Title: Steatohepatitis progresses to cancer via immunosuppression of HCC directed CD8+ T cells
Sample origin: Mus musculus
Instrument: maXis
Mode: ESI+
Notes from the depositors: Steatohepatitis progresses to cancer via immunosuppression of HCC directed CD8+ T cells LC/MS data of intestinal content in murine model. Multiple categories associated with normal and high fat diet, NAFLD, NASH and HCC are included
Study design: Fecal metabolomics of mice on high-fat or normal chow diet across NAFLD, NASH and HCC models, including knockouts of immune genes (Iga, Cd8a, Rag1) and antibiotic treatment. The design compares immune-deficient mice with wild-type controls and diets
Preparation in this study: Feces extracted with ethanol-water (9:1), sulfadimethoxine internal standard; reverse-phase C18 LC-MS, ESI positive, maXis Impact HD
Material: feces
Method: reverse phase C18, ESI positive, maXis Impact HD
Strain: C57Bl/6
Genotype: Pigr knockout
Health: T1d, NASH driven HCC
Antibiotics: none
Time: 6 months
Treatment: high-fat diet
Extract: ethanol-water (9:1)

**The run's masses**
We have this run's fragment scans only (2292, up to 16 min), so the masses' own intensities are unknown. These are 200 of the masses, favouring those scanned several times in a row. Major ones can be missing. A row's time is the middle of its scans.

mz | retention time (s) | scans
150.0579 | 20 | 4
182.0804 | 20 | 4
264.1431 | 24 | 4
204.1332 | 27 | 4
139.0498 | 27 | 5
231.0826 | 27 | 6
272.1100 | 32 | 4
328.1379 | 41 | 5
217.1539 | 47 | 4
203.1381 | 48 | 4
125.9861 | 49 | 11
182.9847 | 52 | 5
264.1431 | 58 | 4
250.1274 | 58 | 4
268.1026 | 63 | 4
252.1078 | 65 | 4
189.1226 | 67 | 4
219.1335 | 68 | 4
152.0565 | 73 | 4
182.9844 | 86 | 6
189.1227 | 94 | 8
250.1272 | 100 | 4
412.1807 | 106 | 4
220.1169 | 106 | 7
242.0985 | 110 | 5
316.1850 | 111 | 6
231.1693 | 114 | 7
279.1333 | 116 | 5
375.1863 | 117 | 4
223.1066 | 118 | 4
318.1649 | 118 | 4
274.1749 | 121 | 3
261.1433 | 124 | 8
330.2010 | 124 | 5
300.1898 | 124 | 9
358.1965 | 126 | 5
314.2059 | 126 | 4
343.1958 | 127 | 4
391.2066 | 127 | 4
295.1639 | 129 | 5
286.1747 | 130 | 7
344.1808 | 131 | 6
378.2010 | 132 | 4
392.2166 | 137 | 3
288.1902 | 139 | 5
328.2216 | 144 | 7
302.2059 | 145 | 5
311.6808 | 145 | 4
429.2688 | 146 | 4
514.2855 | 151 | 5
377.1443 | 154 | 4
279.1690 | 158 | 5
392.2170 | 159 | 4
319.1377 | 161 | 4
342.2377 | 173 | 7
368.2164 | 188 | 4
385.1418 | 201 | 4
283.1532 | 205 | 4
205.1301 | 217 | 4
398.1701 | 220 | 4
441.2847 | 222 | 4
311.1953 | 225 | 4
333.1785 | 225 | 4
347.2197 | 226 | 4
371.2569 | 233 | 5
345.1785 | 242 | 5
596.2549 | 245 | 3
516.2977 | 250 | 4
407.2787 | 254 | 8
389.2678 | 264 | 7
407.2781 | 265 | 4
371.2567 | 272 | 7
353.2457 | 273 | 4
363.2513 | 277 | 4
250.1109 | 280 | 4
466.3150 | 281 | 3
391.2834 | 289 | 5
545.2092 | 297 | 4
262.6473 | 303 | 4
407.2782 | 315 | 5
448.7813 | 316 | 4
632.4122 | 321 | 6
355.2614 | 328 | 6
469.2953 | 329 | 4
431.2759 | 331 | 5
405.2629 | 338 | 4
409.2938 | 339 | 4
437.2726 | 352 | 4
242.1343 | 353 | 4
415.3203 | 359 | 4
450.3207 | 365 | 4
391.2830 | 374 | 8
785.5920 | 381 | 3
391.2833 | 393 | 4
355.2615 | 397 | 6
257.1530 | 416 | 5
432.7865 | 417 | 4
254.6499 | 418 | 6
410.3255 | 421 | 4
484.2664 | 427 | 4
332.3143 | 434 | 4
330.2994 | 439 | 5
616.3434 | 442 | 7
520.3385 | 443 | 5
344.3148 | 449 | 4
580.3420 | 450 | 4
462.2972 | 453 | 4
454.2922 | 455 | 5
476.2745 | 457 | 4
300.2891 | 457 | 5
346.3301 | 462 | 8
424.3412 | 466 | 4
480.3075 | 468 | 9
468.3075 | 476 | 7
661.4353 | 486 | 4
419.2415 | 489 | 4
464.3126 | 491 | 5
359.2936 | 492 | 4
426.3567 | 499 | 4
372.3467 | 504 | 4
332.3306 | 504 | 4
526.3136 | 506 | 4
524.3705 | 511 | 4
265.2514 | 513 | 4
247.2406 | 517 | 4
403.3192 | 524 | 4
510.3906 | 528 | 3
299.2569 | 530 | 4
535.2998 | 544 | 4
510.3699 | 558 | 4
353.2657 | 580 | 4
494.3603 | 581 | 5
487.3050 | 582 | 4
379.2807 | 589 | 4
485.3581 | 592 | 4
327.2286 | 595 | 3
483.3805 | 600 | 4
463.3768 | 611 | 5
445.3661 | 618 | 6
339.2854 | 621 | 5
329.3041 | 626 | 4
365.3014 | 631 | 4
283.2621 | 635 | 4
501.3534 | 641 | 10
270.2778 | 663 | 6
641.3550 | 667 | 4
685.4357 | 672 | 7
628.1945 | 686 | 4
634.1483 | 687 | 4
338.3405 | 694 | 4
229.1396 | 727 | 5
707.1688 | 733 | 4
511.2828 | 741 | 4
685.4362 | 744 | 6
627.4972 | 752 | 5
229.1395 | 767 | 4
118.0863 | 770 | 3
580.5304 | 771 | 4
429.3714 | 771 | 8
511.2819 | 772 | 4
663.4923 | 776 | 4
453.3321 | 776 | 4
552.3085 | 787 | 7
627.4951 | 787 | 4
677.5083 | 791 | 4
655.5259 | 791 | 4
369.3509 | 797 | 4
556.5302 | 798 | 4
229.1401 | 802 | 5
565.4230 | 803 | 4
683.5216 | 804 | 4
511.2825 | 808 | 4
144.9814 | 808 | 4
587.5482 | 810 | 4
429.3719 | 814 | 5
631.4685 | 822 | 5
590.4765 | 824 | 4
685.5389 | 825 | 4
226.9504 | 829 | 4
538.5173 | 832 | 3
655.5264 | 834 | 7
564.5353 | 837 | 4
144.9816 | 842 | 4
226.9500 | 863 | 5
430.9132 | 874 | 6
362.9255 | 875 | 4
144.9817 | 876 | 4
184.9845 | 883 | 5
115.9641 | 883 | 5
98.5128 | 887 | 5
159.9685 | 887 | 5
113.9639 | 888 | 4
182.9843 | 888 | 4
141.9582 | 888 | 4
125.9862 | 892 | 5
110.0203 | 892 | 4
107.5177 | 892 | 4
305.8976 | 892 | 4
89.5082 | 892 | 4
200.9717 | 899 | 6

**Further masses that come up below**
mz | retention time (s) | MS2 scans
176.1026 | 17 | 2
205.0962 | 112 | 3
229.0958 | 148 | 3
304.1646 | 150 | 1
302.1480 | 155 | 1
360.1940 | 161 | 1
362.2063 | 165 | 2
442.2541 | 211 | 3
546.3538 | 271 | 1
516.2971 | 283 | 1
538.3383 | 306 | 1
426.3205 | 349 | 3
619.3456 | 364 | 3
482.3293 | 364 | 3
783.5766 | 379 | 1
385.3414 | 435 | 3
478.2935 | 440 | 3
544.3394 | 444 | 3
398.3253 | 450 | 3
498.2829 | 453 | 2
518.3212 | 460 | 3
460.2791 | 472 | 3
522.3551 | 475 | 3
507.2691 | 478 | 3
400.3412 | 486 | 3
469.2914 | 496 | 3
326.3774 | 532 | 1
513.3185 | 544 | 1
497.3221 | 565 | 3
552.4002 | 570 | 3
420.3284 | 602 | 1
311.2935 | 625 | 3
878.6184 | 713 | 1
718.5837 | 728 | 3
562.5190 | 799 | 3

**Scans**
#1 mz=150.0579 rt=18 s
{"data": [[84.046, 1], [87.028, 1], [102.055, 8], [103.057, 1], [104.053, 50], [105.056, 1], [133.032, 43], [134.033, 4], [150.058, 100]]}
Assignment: Best structure, with high confidence: Methionine, CSCCC(N)C(=O)O (C5H11NO2S, [M+H]+). (p = 0.91). Likely class: Carboxylic acids and derivatives.
Peaks: 150.058 precursor | 133.032 C5H9O2S+ | 104.053 C4H10NS+ | 102.055 C4H8NO2+
Candidates for C5H11NO2S [M+H]+, with the chance of each: Methionine, CSCCC(N)C(=O)O: 91% | other: 9%

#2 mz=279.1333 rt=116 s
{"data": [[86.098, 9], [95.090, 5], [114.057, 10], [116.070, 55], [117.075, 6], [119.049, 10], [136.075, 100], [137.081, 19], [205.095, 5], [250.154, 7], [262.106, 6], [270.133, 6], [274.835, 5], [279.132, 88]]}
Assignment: [M+H]+ of C14H18N2O4. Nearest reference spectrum tyrosyl-proline, O=C(O)C1CCCN1C(=O)C(N)Cc1ccc(O)cc1; the fit is partial, so an isomer is as likely. (Organic acids and derivatives / Carboxylic acids and derivatives).
Peaks: 279.132 precursor | 262.106 C14H16NO4+ | 136.075 C8H10NO+ | 119.049 C8H7O+ | 116.070 C5H10NO2+

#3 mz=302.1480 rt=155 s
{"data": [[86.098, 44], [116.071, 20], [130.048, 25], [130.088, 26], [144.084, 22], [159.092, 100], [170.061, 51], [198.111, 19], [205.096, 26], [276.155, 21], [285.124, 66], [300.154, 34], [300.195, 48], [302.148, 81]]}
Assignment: [M+H]+ of C16H19N3O3; probably trp-pro, NC(Cc1c[nH]c2ccccc12)C(=O)N1CCCC1C(=O)O or a near isomer. (p = 0.81).
Peaks: 302.148 precursor | 285.124 C16H17N2O3+ | 205.096 C11H13N2O2+ | 198.111 C10H16NO3+ | 170.061 C11H8NO+ | 159.092 C10H11N2+ | 130.088 C6H12NO2+ | 130.048 C5H8NO3+ | 116.071 C5H10NO2+ | 86.098 C5H12N+

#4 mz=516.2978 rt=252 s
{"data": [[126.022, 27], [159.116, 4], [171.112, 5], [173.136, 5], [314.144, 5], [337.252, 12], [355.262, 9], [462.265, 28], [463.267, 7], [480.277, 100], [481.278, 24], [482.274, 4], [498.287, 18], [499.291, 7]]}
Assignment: Level 3: C26H45NO7S | [M+H]+ | taurohyocholic acid or isomer | CC(CCC(=O)NCCS(=O)(=O)O)C1CCC2C3C(O)C(O)C4CC(O)CCC4(C)C3CCC12C. Class: Steroids and steroid derivatives.
Peaks: 498.287 C26H44NO6S+ | 480.277 C26H42NO5S+ | 462.265 C26H40NO4S+ | 355.262 C24H35O2+ | 337.252 C24H33O+ | 126.022 C2H8NO3S+

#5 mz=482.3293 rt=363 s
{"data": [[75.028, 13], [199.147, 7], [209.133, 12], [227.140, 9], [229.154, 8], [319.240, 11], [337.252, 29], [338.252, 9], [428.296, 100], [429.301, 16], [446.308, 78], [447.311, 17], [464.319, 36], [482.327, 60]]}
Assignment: Tentatively CSCCNC(=O)CCC(C)C1CCC2C3C(O)CC4CC(O)CCC4(C)C3CC(O)C12C or a related isomer (C27H47NO4S, [M+H]+). (p = 0.52). Likely class: Steroids and steroid derivatives.
Peaks: 482.327 precursor | 464.319 C27H46NO3S+ | 446.308 C27H44NO2S+ | 428.296 C27H42NOS+ | 338.252 C20H36NOS+ | 337.252 C24H33O+ | 319.240 C24H31+ | 209.133 C16H17+ | 199.147 C15H19+ | 75.028 C3H7S+
Candidates for C27H47NO4S [M+H]+, with the chance of each: CSCCNC(=O)CCC(C)C1CCC2C3C(O)CC4CC(O)CCC4(C)C3CC(O)C12C: 41% | CSCCNC(=O)CCC(C)C1CCC2C3C(O)C(O)C4CC(O)CCC4(C)C3CCC12C: 12% | other: 47%

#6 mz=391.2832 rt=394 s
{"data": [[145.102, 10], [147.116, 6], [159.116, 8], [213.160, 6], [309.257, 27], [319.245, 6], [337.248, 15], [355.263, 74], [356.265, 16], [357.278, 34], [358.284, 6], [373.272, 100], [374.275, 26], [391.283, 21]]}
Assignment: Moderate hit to 12-Ketolithocholic acid, CC(CCC(=O)O)C1CCC2C3CCC4CC(O)CCC4(C)C3CC(=O)C12C; C24H38O4 as [M+H]+. The formula is firmer than the structure. Could also be 3a,7k-chenodeoxy-cholic-acid (CC(CCC(=O)O)C1CCC2C3C(=O)CC4CC(O)CCC4(C)C3CCC12C). Compound class: Lipids and lipid-like molecules / Steroids and steroid derivatives.
Peaks: 391.283 precursor | 373.272 C24H37O3+ | 355.263 C24H35O2+ | 309.257 C23H33+ | 145.102 C11H13+

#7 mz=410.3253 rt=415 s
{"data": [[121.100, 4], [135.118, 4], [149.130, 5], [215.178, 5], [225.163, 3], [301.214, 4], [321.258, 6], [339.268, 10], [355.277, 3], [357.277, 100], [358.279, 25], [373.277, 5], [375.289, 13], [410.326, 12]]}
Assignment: ChenoDeoxyCholic acid, CC(CCC(=O)O)C1CCC2C3C(O)CC4CC(O)CCC4(C)C3CCC12C or a close isomer (C24H40O4, [M+NH4]+). (p = 0.91). Likely class: Steroids and steroid derivatives.
Peaks: 410.326 precursor | 375.289 C24H39O3+ | 357.277 C24H37O2+ | 339.268 C24H35O+ | 321.258 C24H33+ | 215.178 C16H23+

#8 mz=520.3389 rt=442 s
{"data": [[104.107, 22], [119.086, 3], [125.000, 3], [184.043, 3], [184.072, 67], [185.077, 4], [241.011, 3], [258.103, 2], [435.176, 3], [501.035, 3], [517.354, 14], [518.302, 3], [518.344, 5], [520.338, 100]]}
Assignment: lysophosphatidylcholine; LPC 18:2; C26H50NO7P; [M+H]+.
Peaks: 520.338 precursor | 184.072 C5H15NO4P+ | 104.107 C5H14NO+

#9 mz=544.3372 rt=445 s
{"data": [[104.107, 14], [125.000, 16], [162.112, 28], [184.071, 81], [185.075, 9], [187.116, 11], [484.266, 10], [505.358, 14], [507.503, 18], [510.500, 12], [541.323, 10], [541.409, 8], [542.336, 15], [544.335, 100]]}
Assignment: Level 3: LPC 20:4 | C28H50NO7P | [M+H]+. The chain is known only by its carbons and double bonds.
Peaks: 544.335 precursor | 184.071 C5H15NO4P+ | 162.112 C7H16NO3+ | 125.000 C2H6O4P+ | 104.107 C5H14NO+

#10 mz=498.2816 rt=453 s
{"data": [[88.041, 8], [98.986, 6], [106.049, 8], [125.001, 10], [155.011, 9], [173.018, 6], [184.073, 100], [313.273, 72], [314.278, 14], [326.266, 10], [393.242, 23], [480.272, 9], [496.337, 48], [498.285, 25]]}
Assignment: A weak lead: LPS 16:0, C22H44NO9P, [M+H]+. (p = 0.67).
Peaks: 498.285 precursor | 480.272 C22H43NO8P+ | 393.242 C19H38O6P+ | 326.266 C19H36NO3+ | 313.273 C19H37O3+ | 184.073 C5H15NO4P+ | 155.011 C3H8O5P+ | 125.001 C2H6O4P+ | 106.049 C3H8NO3+ | 88.041 C3H6NO2+

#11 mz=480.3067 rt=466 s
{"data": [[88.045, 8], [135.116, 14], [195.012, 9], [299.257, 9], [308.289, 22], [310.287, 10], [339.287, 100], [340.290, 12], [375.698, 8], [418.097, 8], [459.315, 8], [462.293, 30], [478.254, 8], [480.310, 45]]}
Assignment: lysophosphatidylethanolamine; LPE 18:1; C23H46NO7P; [M+H]+.
Peaks: 480.310 precursor | 462.293 C23H45NO6P+ | 339.287 C21H39O3+ | 299.257 C18H35O3+ | 135.116 C10H15+

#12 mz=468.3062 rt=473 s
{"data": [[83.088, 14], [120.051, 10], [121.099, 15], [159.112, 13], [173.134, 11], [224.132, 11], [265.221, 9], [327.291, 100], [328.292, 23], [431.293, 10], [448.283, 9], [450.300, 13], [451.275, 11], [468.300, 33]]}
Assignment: [M+H]+ of LPE 17:0, C22H46NO7P (rule-based lipid annotation).
Peaks: 450.300 C22H45NO6P+ | 327.291 C20H39O3+ | 173.134 C13H17+

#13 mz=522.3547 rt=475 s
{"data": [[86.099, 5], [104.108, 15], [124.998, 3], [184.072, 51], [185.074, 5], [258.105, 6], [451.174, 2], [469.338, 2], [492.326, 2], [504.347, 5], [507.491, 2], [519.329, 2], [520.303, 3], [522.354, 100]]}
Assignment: LPC 18:1, C26H52NO7P, [M+H]+; lysophosphatidylcholine by its class-specific fragments.
Peaks: 522.354 precursor | 504.347 C26H51NO6P+ | 184.072 C5H15NO4P+ | 104.108 C5H14NO+

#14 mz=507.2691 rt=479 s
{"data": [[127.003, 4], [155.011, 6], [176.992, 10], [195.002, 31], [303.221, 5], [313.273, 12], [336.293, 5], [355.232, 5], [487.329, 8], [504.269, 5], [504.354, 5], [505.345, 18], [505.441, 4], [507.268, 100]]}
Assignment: Probably LPG 16:0, C22H45O9P, as [M+Na]+. A better scan would help confirm this. (p = 0.77).
Peaks: 507.268 precursor | 313.273 C19H37O3+ | 195.002 C3H9NaO6P+ | 176.992 C3H7NaO5P+ | 127.003 C5H3O4+

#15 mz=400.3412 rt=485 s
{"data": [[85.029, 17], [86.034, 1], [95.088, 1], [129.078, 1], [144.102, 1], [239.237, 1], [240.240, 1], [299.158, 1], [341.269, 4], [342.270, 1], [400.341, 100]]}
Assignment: CAR 16:0, C23H45NO4, [M+H]+; acylcarnitine by its class-specific fragments.
Peaks: 400.341 precursor | 341.269 C20H37O4+ | 239.237 C16H31O+ | 144.102 C7H14NO2+ | 85.029 C4H5O2+

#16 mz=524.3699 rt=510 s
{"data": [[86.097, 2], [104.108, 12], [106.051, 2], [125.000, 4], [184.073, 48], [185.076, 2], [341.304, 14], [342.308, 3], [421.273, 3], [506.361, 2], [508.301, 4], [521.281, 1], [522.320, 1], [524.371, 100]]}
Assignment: LPC 18:0, C26H54NO7P, [M+H]+; lysophosphatidylcholine by its class-specific fragments.
Peaks: 524.371 precursor | 506.361 C26H53NO6P+ | 421.273 C21H42O6P+ | 341.304 C21H41O3+ | 184.073 C5H15NO4P+ | 125.000 C2H6O4P+ | 104.108 C5H14NO+

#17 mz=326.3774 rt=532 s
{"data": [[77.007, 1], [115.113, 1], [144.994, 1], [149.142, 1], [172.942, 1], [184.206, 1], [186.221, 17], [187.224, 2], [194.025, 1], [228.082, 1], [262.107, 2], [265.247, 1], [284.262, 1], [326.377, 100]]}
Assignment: Tentatively Didecyl-dimethylammonium, CCCCCCCCCC[N+](C)(C)CCCCCCCCCC or a related isomer (C22H48N, [M]+). (p = 0.60). Likely class: Organonitrogen compounds.
Peaks: 326.377 precursor | 186.221 C12H28N+ | 184.206 C12H26N+
Candidates for C22H48N [M]+, with the chance of each: Didecyl-dimethylammonium, CCCCCCCCCC[N+](C)(C)CCCCCCCCCC: 39% | other: 61%

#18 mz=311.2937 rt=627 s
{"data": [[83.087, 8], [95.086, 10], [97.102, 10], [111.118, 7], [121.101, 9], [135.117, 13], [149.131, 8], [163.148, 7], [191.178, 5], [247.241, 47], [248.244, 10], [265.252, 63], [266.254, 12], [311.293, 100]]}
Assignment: [M+H]+ of FA 18:1 ethyl ester, C20H38O2; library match, given at the level the spectrum supports. Double-bond position and branching are not determined. (fatty acid ester).
Peaks: 311.293 precursor | 265.252 C18H33O+ | 247.241 C18H31+ | 163.148 C12H19+ | 149.131 C11H17+ | 135.117 C10H15+ | 121.101 C9H13+ | 111.118 C8H15+ | 97.102 C7H13+ | 95.086 C7H11+ | 83.087 C6H11+

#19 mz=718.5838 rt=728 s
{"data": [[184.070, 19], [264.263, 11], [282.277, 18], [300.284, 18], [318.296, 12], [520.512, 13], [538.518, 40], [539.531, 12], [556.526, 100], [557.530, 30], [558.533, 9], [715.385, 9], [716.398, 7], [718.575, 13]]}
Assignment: Probably HexCer 34:0;O3, C40H79NO9, as [M+H]+. (p = 0.75).
Peaks: 718.575 precursor | 556.526 C34H70NO4+ | 538.518 C34H68NO3+ | 520.512 C34H66NO2+ | 282.277 C18H36NO+

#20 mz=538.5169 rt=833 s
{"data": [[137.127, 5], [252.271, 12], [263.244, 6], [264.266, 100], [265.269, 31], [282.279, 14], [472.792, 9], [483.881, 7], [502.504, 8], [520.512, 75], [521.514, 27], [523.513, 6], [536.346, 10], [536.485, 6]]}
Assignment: The fragments point to ceramide: Cer 18:1;O2/16:0, C34H67NO3, [M+H]+.
Peaks: 520.512 C34H66NO2+ | 282.279 C18H36NO+ | 264.266 C18H34N+ | 252.271 C17H34N+

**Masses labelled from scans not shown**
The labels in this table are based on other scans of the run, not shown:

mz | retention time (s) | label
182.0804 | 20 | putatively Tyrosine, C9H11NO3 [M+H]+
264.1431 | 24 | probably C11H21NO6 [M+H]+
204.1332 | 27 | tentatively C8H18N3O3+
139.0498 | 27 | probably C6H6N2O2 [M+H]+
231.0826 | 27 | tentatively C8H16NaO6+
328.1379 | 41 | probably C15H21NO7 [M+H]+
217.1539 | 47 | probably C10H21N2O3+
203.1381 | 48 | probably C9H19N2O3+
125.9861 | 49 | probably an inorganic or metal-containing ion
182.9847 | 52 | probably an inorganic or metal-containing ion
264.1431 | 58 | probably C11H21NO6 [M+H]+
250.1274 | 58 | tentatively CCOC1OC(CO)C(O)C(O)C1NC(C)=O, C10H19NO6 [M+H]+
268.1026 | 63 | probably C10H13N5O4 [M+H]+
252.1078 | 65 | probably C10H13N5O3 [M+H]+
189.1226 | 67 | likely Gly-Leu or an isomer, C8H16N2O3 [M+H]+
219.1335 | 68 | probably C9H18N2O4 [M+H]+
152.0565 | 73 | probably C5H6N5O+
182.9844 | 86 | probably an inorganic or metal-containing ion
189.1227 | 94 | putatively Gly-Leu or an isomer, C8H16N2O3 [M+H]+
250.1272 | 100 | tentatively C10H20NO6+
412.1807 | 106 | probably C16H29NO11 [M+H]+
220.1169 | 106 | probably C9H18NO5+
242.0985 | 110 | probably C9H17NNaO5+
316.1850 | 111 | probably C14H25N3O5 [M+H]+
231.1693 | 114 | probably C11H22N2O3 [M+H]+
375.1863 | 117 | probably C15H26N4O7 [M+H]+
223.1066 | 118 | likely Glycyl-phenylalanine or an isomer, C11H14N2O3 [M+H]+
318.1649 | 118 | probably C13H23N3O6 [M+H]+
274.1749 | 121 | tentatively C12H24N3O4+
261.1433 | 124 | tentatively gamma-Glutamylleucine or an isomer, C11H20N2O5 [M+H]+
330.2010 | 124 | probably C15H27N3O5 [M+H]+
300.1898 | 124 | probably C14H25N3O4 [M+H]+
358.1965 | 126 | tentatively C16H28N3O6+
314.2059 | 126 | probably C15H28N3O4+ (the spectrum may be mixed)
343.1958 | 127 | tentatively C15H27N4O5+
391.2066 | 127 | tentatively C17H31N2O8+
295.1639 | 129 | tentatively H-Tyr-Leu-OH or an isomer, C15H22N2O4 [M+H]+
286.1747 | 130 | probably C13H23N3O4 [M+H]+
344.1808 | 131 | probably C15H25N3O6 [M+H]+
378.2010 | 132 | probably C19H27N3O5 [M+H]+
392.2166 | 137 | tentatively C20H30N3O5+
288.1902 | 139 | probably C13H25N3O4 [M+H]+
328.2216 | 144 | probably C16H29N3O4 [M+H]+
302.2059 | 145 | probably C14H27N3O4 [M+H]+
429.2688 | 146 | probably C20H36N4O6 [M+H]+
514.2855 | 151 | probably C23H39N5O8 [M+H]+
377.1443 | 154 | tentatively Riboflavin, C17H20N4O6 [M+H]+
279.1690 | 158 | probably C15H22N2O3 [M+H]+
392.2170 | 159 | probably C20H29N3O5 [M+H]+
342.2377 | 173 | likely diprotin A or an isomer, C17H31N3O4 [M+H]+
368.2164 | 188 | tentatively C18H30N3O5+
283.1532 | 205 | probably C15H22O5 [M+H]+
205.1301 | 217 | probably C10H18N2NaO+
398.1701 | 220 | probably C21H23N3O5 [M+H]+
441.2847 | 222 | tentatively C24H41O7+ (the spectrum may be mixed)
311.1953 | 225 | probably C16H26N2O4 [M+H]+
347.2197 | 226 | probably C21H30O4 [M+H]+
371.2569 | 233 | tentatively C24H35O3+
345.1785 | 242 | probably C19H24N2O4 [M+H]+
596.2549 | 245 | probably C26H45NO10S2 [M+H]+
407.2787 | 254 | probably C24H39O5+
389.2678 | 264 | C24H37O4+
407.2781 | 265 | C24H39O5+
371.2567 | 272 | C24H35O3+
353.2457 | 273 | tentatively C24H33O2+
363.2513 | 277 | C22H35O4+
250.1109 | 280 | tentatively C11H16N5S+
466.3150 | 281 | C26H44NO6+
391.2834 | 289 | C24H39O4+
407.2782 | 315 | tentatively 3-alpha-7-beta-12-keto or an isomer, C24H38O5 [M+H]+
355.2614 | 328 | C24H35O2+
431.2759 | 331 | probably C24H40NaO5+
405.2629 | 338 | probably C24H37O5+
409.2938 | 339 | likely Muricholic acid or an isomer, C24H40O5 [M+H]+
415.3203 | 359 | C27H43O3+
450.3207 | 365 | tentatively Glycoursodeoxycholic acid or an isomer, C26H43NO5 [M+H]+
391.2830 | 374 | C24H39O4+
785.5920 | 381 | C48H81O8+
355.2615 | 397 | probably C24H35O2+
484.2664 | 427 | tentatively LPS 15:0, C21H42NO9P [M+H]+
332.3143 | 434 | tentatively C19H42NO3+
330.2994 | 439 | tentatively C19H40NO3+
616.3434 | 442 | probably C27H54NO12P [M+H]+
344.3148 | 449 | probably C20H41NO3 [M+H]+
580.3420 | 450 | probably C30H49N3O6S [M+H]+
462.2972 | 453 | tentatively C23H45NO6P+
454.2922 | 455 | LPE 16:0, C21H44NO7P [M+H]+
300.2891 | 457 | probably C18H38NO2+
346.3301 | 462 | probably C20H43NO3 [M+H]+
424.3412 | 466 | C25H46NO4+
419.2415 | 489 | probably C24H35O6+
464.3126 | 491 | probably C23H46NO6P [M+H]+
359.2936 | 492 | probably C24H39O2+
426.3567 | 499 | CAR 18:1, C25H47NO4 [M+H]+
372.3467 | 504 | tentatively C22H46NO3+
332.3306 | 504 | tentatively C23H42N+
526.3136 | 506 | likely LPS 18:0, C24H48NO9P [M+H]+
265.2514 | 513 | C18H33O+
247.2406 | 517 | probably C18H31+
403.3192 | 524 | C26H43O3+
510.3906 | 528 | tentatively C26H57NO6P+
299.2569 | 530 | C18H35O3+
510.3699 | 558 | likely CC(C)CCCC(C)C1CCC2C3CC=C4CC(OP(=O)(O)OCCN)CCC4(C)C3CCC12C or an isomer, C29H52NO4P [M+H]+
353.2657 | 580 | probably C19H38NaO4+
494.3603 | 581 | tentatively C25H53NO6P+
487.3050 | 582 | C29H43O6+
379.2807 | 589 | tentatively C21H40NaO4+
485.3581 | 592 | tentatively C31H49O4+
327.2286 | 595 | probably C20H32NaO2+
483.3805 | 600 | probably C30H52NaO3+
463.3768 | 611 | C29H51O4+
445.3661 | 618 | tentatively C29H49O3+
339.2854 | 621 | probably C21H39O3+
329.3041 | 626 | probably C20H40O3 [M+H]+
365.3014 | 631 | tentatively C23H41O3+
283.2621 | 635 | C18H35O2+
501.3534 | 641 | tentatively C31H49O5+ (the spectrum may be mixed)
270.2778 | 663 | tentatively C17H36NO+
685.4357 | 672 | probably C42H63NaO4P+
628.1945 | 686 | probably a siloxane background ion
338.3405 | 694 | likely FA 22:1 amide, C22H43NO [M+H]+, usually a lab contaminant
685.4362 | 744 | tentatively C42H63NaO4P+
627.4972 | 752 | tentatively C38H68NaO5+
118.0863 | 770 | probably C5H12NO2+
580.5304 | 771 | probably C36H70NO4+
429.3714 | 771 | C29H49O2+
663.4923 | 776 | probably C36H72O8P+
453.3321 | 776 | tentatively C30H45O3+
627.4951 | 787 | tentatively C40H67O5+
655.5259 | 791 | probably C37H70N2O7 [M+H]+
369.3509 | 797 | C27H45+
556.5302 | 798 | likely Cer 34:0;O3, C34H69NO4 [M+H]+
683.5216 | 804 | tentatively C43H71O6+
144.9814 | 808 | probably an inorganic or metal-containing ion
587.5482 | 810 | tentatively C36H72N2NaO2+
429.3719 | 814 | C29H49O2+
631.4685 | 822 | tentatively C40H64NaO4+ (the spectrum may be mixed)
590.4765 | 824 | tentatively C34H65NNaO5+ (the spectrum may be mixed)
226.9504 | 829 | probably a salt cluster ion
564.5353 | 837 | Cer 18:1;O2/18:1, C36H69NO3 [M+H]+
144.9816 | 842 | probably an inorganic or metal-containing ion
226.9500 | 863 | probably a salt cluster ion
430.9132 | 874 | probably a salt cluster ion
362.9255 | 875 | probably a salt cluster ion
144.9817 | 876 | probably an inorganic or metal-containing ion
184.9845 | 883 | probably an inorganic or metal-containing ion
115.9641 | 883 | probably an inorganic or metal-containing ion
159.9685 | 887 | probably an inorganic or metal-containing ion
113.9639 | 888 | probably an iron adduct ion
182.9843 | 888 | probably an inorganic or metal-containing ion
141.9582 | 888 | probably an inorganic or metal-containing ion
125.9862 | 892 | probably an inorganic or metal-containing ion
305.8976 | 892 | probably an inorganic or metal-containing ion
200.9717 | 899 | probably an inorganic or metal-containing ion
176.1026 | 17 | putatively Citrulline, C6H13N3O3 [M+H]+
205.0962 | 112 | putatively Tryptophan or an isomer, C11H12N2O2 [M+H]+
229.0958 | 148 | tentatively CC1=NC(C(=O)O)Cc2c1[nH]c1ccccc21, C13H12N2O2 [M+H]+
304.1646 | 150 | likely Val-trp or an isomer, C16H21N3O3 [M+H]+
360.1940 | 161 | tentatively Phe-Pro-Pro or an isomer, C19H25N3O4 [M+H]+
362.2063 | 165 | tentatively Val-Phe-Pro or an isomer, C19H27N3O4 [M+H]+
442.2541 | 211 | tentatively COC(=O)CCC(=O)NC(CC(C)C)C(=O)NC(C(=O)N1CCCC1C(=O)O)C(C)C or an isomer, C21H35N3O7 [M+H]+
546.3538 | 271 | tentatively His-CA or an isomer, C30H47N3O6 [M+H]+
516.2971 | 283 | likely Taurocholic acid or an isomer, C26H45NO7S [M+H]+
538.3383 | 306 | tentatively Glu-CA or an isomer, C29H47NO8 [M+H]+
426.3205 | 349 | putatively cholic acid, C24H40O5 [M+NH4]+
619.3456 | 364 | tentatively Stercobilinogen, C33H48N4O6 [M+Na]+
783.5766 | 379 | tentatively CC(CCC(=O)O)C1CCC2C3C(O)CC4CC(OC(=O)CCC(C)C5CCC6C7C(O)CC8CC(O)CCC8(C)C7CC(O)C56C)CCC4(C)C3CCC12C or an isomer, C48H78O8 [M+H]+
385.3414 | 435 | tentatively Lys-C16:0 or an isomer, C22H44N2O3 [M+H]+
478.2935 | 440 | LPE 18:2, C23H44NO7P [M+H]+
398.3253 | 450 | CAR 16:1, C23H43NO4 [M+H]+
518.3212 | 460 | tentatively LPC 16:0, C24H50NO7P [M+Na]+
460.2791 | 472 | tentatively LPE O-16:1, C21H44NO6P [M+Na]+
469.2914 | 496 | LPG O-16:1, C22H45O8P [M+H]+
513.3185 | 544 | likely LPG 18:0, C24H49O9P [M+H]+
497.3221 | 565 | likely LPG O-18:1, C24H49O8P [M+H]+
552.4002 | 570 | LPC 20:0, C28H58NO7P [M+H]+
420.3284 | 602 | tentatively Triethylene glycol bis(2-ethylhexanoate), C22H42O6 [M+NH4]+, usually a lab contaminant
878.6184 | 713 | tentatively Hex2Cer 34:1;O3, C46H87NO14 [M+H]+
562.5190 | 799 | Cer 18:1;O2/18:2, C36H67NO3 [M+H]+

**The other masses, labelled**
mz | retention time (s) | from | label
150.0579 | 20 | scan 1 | Methionine, C5H11NO2S [M+H]+
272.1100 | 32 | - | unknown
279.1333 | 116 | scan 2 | tentatively tyrosyl-proline or an isomer, C14H18N2O4 [M+H]+
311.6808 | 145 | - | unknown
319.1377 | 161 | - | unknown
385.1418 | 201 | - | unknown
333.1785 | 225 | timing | probably [M+Na]+ of the molecule that gives 311.1953 (C16H26N2O4)
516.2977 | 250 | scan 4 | tentatively taurohyocholic acid or an isomer, C26H45NO7S [M+H]+
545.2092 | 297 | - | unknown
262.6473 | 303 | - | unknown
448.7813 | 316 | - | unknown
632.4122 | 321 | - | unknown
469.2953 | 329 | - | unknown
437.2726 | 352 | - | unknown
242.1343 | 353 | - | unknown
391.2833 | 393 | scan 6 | tentatively 12-Ketolithocholic acid or an isomer, C24H38O4 [M+H]+
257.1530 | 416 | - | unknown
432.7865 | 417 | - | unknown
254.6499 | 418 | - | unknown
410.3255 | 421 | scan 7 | ChenoDeoxyCholic acid or an isomer, C24H40O4 [M+NH4]+
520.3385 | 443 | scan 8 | LPC 18:2, C26H50NO7P [M+H]+
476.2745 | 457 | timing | probably [M+Na]+ of the molecule that gives 454.2922 (LPE 16:0)
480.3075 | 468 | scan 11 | LPE 18:1, C23H46NO7P [M+H]+
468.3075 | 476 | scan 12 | LPE 17:0, C22H46NO7P [M+H]+
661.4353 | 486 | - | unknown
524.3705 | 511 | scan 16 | LPC 18:0, C26H54NO7P [M+H]+
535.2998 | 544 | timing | probably [M+Na]+ of the molecule that gives 513.3185 (likely LPG 18:0)
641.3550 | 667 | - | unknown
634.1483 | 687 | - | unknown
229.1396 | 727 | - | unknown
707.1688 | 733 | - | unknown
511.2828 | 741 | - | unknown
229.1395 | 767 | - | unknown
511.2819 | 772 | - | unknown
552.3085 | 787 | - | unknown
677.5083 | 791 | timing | probably [M+Na]+ of the molecule that gives 655.5259 (C37H70N2O7)
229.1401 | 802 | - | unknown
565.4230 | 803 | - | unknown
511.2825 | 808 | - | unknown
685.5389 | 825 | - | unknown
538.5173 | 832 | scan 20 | Cer 18:1;O2/16:0, C34H67NO3 [M+H]+
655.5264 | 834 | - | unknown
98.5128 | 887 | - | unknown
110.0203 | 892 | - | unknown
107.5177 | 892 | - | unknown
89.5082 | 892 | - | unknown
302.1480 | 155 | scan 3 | likely trp-pro or an isomer, C16H19N3O3 [M+H]+
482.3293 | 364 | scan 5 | tentatively CSCCNC(=O)CCC(C)C1CCC2C3C(O)CC4CC(O)CCC4(C)C3CC(O)C12C or an isomer, C27H47NO4S [M+H]+
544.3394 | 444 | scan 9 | LPC 20:4, C28H50NO7P [M+H]+
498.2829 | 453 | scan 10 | tentatively LPS 16:0, C22H44NO9P [M+H]+
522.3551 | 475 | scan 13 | LPC 18:1, C26H52NO7P [M+H]+
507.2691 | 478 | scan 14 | likely LPG 16:0, C22H45O9P [M+Na]+
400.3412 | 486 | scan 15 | CAR 16:0, C23H45NO4 [M+H]+
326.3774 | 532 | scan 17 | tentatively Didecyl-dimethylammonium or an isomer, C22H48N [M]+, usually a lab contaminant
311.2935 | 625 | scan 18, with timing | putatively FA 18:1 ethyl ester, C20H38O2 [M+H]+, though it may just be [M+H-H2O]+ of the molecule that gives 329.3041 (C20H40O3)
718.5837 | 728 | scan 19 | likely HexCer 34:0;O3, C40H79NO9 [M+H]+

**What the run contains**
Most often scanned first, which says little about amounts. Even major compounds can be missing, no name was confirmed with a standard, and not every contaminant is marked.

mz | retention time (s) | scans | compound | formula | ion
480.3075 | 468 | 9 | LPE 18:1 | C23H46NO7P | [M+H]+
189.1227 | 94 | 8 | putatively Gly-Leu or an isomer | C8H16N2O3 | [M+H]+
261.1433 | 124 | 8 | tentatively gamma-Glutamylleucine or an isomer | C11H20N2O5 | [M+H]+
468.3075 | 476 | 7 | LPE 17:0 | C22H46NO7P | [M+H]+
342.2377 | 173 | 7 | likely diprotin A or an isomer | C17H31N3O4 | [M+H]+
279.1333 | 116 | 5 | tentatively tyrosyl-proline or an isomer | C14H18N2O4 | [M+H]+
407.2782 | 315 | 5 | tentatively 3-alpha-7-beta-12-keto or an isomer | C24H38O5 | [M+H]+
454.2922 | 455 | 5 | LPE 16:0 | C21H44NO7P | [M+H]+
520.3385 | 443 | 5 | LPC 18:2 | C26H50NO7P | [M+H]+
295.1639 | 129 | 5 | tentatively H-Tyr-Leu-OH or an isomer | C15H22N2O4 | [M+H]+
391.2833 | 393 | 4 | tentatively 12-Ketolithocholic acid or an isomer | C24H38O4 | [M+H]+
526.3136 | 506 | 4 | likely LPS 18:0 | C24H48NO9P | [M+H]+
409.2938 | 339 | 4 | likely Muricholic acid or an isomer | C24H40O5 | [M+H]+
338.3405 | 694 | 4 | likely FA 22:1 amide, usually a lab contaminant | C22H43NO | [M+H]+
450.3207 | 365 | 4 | tentatively Glycoursodeoxycholic acid or an isomer | C26H43NO5 | [M+H]+
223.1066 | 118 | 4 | likely Glycyl-phenylalanine or an isomer | C11H14N2O3 | [M+H]+
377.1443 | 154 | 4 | tentatively Riboflavin | C17H20N4O6 | [M+H]+
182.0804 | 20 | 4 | putatively Tyrosine | C9H11NO3 | [M+H]+
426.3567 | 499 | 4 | CAR 18:1 | C25H47NO4 | [M+H]+
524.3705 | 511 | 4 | LPC 18:0 | C26H54NO7P | [M+H]+
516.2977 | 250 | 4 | tentatively taurohyocholic acid or an isomer | C26H45NO7S | [M+H]+
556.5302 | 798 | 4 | likely Cer 34:0;O3 | C34H69NO4 | [M+H]+
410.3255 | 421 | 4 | ChenoDeoxyCholic acid or an isomer | C24H40O4 | [M+NH4]+
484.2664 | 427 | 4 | tentatively LPS 15:0 | C21H42NO9P | [M+H]+
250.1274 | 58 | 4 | tentatively CCOC1OC(CO)C(O)C(O)C1NC(C)=O | C10H19NO6 | [M+H]+
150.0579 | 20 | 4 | Methionine | C5H11NO2S | [M+H]+
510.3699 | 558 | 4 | likely CC(C)CCCC(C)C1CCC2C3CC=C4CC(OP(=O)(O)OCCN)CCC4(C)C3CCC12C or an isomer | C29H52NO4P | [M+H]+
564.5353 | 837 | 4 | Cer 18:1;O2/18:1 | C36H69NO3 | [M+H]+
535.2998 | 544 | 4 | likely LPG 18:0 | C24H49O9P | probably [M+Na]+
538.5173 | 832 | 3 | Cer 18:1;O2/16:0 | C34H67NO3 | [M+H]+
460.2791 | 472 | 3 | tentatively LPE O-16:1 | C21H44NO6P | [M+Na]+
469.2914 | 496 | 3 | LPG O-16:1 | C22H45O8P | [M+H]+
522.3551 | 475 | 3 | LPC 18:1 | C26H52NO7P | [M+H]+
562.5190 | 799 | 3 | Cer 18:1;O2/18:2 | C36H67NO3 | [M+H]+
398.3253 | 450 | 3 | CAR 16:1 | C23H43NO4 | [M+H]+
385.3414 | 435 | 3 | tentatively Lys-C16:0 or an isomer | C22H44N2O3 | [M+H]+
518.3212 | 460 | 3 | tentatively LPC 16:0 | C24H50NO7P | [M+Na]+
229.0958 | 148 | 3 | tentatively CC1=NC(C(=O)O)Cc2c1[nH]c1ccccc21 | C13H12N2O2 | [M+H]+
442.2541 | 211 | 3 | tentatively COC(=O)CCC(=O)NC(CC(C)C)C(=O)NC(C(=O)N1CCCC1C(=O)O)C(C)C or an isomer | C21H35N3O7 | [M+H]+
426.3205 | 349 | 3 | putatively cholic acid | C24H40O5 | [M+NH4]+
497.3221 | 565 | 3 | likely LPG O-18:1 | C24H49O8P | [M+H]+
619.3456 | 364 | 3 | tentatively Stercobilinogen | C33H48N4O6 | [M+Na]+
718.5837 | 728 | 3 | likely HexCer 34:0;O3 | C40H79NO9 | [M+H]+
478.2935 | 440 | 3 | LPE 18:2 | C23H44NO7P | [M+H]+
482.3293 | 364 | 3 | tentatively CSCCNC(=O)CCC(C)C1CCC2C3C(O)CC4CC(O)CCC4(C)C3CC(O)C12C or an isomer | C27H47NO4S | [M+H]+
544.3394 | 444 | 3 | LPC 20:4 | C28H50NO7P | [M+H]+
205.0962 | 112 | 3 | putatively Tryptophan or an isomer | C11H12N2O2 | [M+H]+
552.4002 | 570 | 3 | LPC 20:0 | C28H58NO7P | [M+H]+
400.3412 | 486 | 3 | CAR 16:0 | C23H45NO4 | [M+H]+
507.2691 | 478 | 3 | likely LPG 16:0 | C22H45O9P | [M+Na]+
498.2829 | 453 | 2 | tentatively LPS 16:0 | C22H44NO9P | [M+H]+
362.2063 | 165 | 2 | tentatively Val-Phe-Pro or an isomer | C19H27N3O4 | [M+H]+
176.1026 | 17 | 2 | putatively Citrulline | C6H13N3O3 | [M+H]+
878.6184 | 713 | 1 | tentatively Hex2Cer 34:1;O3 | C46H87NO14 | [M+H]+
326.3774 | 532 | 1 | tentatively Didecyl-dimethylammonium or an isomer, usually a lab contaminant | C22H48N | [M]+
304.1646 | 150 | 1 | likely Val-trp or an isomer | C16H21N3O3 | [M+H]+
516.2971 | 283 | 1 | likely Taurocholic acid or an isomer | C26H45NO7S | [M+H]+
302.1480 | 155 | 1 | likely trp-pro or an isomer | C16H19N3O3 | [M+H]+
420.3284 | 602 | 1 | tentatively Triethylene glycol bis(2-ethylhexanoate), usually a lab contaminant | C22H42O6 | [M+NH4]+
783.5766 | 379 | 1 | tentatively CC(CCC(=O)O)C1CCC2C3C(O)CC4CC(OC(=O)CCC(C)C5CCC6C7C(O)CC8CC(O)CCC8(C)C7CC(O)C56C)CCC4(C)C3CCC12C or an isomer | C48H78O8 | [M+H]+
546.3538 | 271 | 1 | tentatively His-CA or an isomer | C30H47N3O6 | [M+H]+
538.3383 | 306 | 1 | tentatively Glu-CA or an isomer | C29H47NO8 | [M+H]+
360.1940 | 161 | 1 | tentatively Phe-Pro-Pro or an isomer | C19H25N3O4 | [M+H]+